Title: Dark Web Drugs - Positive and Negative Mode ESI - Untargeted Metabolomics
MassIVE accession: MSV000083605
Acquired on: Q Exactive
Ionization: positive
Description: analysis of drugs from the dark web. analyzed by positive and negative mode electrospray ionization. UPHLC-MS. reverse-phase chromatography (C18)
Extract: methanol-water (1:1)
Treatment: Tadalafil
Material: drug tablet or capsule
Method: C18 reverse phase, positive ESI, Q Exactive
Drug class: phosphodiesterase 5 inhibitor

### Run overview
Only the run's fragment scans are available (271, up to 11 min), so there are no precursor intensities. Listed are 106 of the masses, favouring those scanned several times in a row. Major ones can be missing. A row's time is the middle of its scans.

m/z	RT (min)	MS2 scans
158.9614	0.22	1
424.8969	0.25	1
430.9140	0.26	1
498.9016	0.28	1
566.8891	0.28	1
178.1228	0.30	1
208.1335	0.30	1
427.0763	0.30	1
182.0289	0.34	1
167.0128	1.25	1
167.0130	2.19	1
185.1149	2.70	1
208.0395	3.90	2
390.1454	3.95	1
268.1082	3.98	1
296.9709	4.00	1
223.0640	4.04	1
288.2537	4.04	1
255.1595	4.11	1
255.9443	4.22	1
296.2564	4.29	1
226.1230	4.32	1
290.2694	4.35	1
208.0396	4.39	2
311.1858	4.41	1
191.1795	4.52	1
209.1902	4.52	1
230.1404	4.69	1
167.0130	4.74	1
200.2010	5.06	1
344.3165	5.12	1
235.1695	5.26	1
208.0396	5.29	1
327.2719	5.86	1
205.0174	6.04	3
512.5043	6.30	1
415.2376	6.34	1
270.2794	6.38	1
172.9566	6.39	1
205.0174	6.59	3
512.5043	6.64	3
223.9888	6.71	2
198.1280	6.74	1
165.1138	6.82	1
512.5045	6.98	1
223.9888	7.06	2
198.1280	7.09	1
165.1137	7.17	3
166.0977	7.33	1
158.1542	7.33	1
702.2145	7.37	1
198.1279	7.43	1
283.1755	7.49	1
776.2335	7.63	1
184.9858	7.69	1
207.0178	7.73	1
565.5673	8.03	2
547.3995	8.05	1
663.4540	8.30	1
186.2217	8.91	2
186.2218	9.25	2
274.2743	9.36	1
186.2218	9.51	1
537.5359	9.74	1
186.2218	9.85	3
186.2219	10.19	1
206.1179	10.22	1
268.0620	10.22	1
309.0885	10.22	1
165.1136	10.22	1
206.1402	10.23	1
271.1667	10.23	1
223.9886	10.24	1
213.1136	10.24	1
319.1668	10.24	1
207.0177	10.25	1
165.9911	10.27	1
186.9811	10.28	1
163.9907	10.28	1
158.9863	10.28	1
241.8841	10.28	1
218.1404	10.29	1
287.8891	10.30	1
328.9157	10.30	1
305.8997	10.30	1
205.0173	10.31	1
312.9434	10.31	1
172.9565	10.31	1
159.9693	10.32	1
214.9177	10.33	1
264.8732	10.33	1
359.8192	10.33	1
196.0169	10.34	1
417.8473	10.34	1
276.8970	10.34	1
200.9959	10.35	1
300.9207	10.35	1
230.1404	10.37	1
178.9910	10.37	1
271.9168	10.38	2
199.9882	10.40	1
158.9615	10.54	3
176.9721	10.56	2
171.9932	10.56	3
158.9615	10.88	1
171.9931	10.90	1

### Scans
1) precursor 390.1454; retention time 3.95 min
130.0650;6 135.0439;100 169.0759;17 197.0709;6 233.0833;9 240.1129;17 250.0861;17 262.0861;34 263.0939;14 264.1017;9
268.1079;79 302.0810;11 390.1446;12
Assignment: Neutral formula C22H19N3O4 ([M+H]+); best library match Tadalafil, SMILES CN1CC(=O)N2C(Cc3c([nH]c4ccccc34)C2c2ccc3c(c2)OCO3)C1=O. No standard was run, so an isomer is possible.
Assigned peaks: m/z 390.1446 C22H20N3O4+ (precursor); m/z 302.0810 C19H12NO3+ (loss of C3H8N2O); m/z 268.1079 C15H14N3O2+; m/z 264.1017 C17H14NO2+; m/z 263.0939 C17H13NO2+•; m/z 262.0861 C17H12NO2+; m/z 250.0861 C16H12NO2+; m/z 240.1129 C14H14N3O+; m/z 197.0709 C12H9N2O+; m/z 169.0759 C11H9N2+; m/z 135.0439 C8H7O2+; m/z 130.0650 C9H8N+ indolylmethyl (quinolinium)

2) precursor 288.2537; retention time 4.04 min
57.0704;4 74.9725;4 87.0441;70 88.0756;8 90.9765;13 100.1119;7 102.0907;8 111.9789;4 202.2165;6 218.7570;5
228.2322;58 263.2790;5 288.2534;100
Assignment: C16H34NO3+; most likely C16H33NO3 as [M+H]+. No structure assigned.
Assigned peaks: m/z 288.2534 C16H34NO3+ (precursor); m/z 228.2322 C14H30NO+ (loss of C2H4O2); m/z 202.2165 C12H28NO+ (loss of C4H6O2); m/z 102.0907 C5H12NO+; m/z 100.1119 C6H14N+; m/z 88.0756 C4H10NO+; m/z 87.0441 C4H7O2+; m/z 57.0704 C4H9+
Ranked candidates for C16H33NO3 [M+H]+: CCCCCCCCCCN(CCO)CCOC(C)=O (in silico): 0.20; something else: 0.80

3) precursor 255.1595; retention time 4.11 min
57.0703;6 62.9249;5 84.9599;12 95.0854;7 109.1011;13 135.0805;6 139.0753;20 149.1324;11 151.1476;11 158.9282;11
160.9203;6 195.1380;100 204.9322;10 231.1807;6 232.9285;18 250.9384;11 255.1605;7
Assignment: C14H23O4+; most likely C14H22O4 as [M+H]+. No structure assigned.
Assigned peaks: m/z 255.1605 C14H23O4+ (precursor); m/z 195.1380 C12H19O2+ (loss of C2H4O2); m/z 151.1476 C11H19+; m/z 149.1324 C11H17+; m/z 139.0753 C8H11O2+; m/z 135.0805 C9H11O+; m/z 109.1011 C8H13+; m/z 95.0854 C7H11+; m/z 57.0703 C4H9+

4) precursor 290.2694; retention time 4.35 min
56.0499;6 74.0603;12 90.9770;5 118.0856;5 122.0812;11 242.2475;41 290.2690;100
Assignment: C16H36NO3+; most likely C16H35NO3 as [M+H]+. No structure assigned.
Assigned peaks: m/z 290.2690 C16H36NO3+ (precursor); m/z 242.2475 C15H32NO+ (loss of CH4O2); m/z 122.0812 C4H12NO3+; m/z 118.0856 C5H12NO2+; m/z 74.0603 C3H8NO+; m/z 56.0499 C3H6N+
Ranked candidates for C16H35NO3 [M+H]+: N,N-bis(2-hydroxyethyl)dodecan-1-amine oxide, CCCCCCCCCCCC[N+]([O-])(CCO)CCO: 0.49; something else: 0.51

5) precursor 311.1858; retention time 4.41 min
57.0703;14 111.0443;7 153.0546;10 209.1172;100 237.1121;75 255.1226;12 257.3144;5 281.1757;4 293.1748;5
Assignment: C17H27O5+; most likely C17H26O5 as [M+H]+. No structure assigned.
Assigned peaks: m/z 293.1748 C17H25O4+ (loss of H2O); m/z 281.1757 C16H25O4+ (loss of CH2O); m/z 255.1226 C13H19O5+ (loss of C4H8); m/z 237.1121 C13H17O4+ (loss of C4H10O); m/z 209.1172 C12H17O3+; m/z 153.0546 C8H9O3+; m/z 111.0443 C6H7O2+; m/z 57.0703 C4H9+

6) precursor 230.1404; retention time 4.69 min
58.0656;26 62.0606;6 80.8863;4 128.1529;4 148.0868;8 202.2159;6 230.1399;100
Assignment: C12H16N5+; most likely C12H15N5 as [M+H]+. No structure assigned. A better scan would help confirm this.
Assigned peaks: m/z 230.1399 C12H16N5+ (precursor); m/z 148.0868 C8H10N3+ (loss of C4H6N2); m/z 58.0656 C3H8N+

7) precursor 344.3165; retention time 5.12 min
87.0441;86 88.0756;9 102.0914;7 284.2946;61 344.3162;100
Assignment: C20H42NO3+; most likely C20H41NO3 as [M+H]+. No structure assigned.
Assigned peaks: m/z 344.3162 C20H42NO3+ (precursor); m/z 284.2946 C18H38NO+ (loss of C2H4O2); m/z 102.0914 C5H12NO+; m/z 88.0756 C4H10NO+; m/z 87.0441 C4H7O2+
Ranked candidates for C20H41NO3 [M+H]+: CCCCCCCCCCCCCCN(CCO)CCOC(C)=O (in silico): 0.19; something else: 0.81

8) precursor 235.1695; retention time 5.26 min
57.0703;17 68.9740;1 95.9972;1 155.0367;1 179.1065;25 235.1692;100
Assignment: C15H23O2+; most likely C15H22O2 as [M+H]+. No structure assigned.
Assigned peaks: m/z 235.1692 C15H23O2+ (precursor); m/z 179.1065 C11H15O2+ (loss of C4H8); m/z 57.0703 C4H9+
Ranked candidates for C15H22O2 [M+H]+: 3,5-Ditert-butyl-4-hydroxybenzaldehyde, CC(C)(C)c1cc(C=O)cc(C(C)(C)C)c1O: 0.41; 3,5-Di-tert-butylsalicylaldehyde, CC(C)(C)c1cc(C=O)c(O)c(C(C)(C)C)c1: 0.08; something else: 0.51

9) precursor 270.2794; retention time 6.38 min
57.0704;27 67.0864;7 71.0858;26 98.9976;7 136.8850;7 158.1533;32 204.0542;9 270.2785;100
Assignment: C17H36NO+; most likely C17H35NO as [M+H]+. No structure assigned.
Assigned peaks: m/z 270.2785 C17H36NO+ (precursor); m/z 158.1533 C9H20NO+; m/z 71.0858 C5H11+; m/z 57.0704 C4H9+
Ranked candidates for C17H35NO [M+H]+: N,N-bis(2-ethylhexyl)formamide, CCCCC(CC)CN(C=O)CC(CC)CCCC: 0.28; N,N-dioctylformamide, CCCCCCCCN(C=O)CCCCCCCC: 0.06; N-octylnonanamide, CCCCCCCCNC(=O)CCCCCCCC: 0.04; something else: 0.62

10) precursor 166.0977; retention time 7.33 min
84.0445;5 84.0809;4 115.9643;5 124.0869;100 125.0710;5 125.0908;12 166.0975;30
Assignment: C8H12N3O+; most likely C8H11N3O as [M+H]+. No structure assigned.
Assigned peaks: m/z 166.0975 C8H12N3O+ (precursor); m/z 125.0710 C6H9N2O+ (loss of C2H3N); m/z 124.0869 C6H10N3+ (loss of C2H2O); m/z 84.0809 C5H10N+ (loss of C3H2N2O); m/z 84.0445 C4H6NO+ (loss of C4H6N2)
Ranked candidates for C8H11N3O [M+H]+: N-(4,6-dimethylpyrimidin-2-yl)acetamide, CC(=O)Nc1nc(C)cc(C)n1: 0.05; N-(2,5-dimethylpyrimidin-4-yl)acetamide, CC(=O)Nc1nc(C)ncc1C (in silico): 0.05; something else: 0.90

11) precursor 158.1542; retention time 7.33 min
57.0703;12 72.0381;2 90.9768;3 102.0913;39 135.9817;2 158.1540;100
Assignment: C9H20NO+; most likely C9H19NO as [M+H]+. No structure assigned.
Assigned peaks: m/z 158.1540 C9H20NO+ (precursor); m/z 102.0913 C5H12NO+ (loss of C4H8); m/z 57.0703 C4H9+

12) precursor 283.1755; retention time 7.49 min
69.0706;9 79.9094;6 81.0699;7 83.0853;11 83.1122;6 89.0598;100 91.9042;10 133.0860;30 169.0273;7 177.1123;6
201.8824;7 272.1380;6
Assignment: Likely Hexaethylene glycol, OCCOCCOCCOCCOCCOCCO (C12H26O7, [M+H]+). Class: Organooxygen compounds.
Assigned peaks: m/z 177.1123 C8H17O4+; m/z 133.0860 C6H13O3+; m/z 89.0598 C4H9O2+; m/z 83.0853 C6H11+; m/z 81.0699 C6H9+; m/z 69.0706 C5H9+
Ranked candidates for C12H26O7 [M+H]+: Hexaethylene glycol, OCCOCCOCCOCCOCCOCCO: 0.90; something else: 0.10

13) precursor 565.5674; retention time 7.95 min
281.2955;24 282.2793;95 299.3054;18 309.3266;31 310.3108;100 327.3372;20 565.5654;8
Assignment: [M+H]+ of C36H72N2O2; probably N-[2-(hexadecanoylamino)ethyl]octadecanamide, CCCCCCCCCCCCCCCCCC(=O)NCCNC(=O)CCCCCCCCCCCCCCC or a near isomer.
Assigned peaks: m/z 565.5654 C36H73N2O2+ (precursor); m/z 327.3372 C20H43N2O+; m/z 310.3108 C20H40NO+; m/z 309.3266 C20H41N2+; m/z 299.3054 C18H39N2O+; m/z 282.2793 C18H36NO+; m/z 281.2955 C18H37N2+

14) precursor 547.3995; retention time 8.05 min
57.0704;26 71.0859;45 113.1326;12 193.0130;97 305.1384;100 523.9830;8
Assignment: C33H55O6+; most likely C33H54O6 as [M+H]+. No structure assigned.
Assigned peaks: m/z 305.1384 C17H21O5+; m/z 193.0130 C9H5O5+; m/z 113.1326 C8H17+; m/z 71.0859 C5H11+; m/z 57.0704 C4H9+

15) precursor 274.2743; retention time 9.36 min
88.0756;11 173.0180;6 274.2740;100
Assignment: C16H36NO2+; most likely C16H35NO2 as [M+H]+. No structure assigned. A better scan would help confirm this.
Assigned peaks: m/z 274.2740 C16H36NO2+ (precursor); m/z 88.0756 C4H10NO+

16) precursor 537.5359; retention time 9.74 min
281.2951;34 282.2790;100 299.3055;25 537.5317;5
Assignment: [M+H]+ of C34H68N2O2; probably N-[2-(hexadecanoylamino)ethyl]hexadecanamide, CCCCCCCCCCCCCCCC(=O)NCCNC(=O)CCCCCCCCCCCCCCC or a near isomer.
Assigned peaks: m/z 537.5317 C34H69N2O2+ (precursor); m/z 299.3055 C18H39N2O+; m/z 282.2790 C18H36NO+; m/z 281.2951 C18H37N2+

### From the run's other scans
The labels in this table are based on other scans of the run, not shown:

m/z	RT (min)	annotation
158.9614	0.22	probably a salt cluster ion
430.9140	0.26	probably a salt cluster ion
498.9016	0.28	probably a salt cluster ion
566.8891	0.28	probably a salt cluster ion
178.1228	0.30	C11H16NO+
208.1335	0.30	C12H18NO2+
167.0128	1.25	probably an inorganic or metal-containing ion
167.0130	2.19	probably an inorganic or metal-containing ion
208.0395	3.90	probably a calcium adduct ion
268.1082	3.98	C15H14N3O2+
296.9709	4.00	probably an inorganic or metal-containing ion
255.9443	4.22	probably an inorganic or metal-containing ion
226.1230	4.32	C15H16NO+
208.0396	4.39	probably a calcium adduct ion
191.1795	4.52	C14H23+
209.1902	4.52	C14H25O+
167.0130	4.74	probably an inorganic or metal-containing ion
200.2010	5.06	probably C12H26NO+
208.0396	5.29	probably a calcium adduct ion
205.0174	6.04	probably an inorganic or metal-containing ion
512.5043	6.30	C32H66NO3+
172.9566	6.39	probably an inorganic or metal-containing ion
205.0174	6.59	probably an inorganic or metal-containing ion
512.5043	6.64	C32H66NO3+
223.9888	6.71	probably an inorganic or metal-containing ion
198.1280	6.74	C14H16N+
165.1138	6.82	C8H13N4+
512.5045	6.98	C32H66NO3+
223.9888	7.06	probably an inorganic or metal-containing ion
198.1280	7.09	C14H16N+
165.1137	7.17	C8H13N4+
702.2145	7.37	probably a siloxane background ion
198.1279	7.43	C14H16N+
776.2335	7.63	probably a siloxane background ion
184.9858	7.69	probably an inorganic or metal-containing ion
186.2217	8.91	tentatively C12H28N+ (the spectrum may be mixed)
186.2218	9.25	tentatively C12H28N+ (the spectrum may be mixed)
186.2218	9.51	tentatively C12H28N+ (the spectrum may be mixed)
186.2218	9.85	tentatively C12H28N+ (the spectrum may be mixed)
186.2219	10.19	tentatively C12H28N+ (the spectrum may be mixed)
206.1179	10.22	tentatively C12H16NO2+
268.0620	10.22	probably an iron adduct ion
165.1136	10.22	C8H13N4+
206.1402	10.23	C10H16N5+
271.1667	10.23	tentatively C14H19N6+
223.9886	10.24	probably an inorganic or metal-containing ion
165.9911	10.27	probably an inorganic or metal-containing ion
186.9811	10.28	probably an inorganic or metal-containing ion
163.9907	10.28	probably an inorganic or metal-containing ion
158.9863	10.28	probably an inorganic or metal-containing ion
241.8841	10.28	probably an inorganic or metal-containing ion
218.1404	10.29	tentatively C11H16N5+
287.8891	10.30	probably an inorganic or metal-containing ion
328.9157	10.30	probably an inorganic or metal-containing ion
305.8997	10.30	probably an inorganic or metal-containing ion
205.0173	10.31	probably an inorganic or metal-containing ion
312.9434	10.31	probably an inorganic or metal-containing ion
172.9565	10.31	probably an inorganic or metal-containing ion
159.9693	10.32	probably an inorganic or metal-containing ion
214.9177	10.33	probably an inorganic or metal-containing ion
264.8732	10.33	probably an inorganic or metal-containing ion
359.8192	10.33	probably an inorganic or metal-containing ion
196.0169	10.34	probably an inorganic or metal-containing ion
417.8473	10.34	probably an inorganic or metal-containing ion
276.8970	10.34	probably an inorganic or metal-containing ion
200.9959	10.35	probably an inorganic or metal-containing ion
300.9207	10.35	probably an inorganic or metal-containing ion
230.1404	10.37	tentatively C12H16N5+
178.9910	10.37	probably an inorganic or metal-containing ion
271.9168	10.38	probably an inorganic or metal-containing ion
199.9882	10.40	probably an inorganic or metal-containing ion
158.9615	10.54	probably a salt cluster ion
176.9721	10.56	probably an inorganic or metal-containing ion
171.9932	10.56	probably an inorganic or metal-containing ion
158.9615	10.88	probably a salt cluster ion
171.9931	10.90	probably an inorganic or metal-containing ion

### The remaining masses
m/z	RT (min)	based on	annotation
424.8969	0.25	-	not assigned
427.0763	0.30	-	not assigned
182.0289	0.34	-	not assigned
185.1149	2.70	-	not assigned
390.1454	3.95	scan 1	putatively Tadalafil, C22H19N3O4 [M+H]+
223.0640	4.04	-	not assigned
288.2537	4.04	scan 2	probably C16H33NO3 [M+H]+
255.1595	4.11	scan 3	probably C14H22O4 [M+H]+
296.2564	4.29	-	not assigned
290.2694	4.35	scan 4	probably C16H35NO3 [M+H]+
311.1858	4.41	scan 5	probably C17H26O5 [M+H]+
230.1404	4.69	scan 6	probably C12H15N5 [M+H]+
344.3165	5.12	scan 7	probably C20H41NO3 [M+H]+
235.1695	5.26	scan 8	probably C15H22O2 [M+H]+
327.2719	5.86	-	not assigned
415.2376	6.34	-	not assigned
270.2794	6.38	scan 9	probably C17H35NO [M+H]+
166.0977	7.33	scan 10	probably C8H11N3O [M+H]+
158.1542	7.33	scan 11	probably C9H19NO [M+H]+
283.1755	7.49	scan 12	likely Hexaethylene glycol, C12H26O7 [M+H]+, usually a lab contaminant
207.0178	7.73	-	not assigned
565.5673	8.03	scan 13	likely N-[2-(hexadecanoylamino)ethyl]octadecanamide or an isomer, C36H72N2O2 [M+H]+, usually a lab contaminant
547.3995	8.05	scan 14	probably C33H54O6 [M+H]+
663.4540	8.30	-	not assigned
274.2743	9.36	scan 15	probably C16H35NO2 [M+H]+
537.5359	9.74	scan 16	likely N-[2-(hexadecanoylamino)ethyl]hexadecanamide or an isomer, C34H68N2O2 [M+H]+, usually a lab contaminant
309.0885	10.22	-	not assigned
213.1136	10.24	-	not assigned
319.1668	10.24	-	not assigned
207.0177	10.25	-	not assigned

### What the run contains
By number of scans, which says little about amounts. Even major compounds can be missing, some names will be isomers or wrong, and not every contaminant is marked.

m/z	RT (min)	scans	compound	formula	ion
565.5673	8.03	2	likely N-[2-(hexadecanoylamino)ethyl]octadecanamide or an isomer, usually a lab contaminant	C36H72N2O2	[M+H]+
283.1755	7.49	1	likely Hexaethylene glycol, usually a lab contaminant	C12H26O7	[M+H]+
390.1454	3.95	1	putatively Tadalafil	C22H19N3O4	[M+H]+
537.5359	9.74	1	likely N-[2-(hexadecanoylamino)ethyl]hexadecanamide or an isomer, usually a lab contaminant	C34H68N2O2	[M+H]+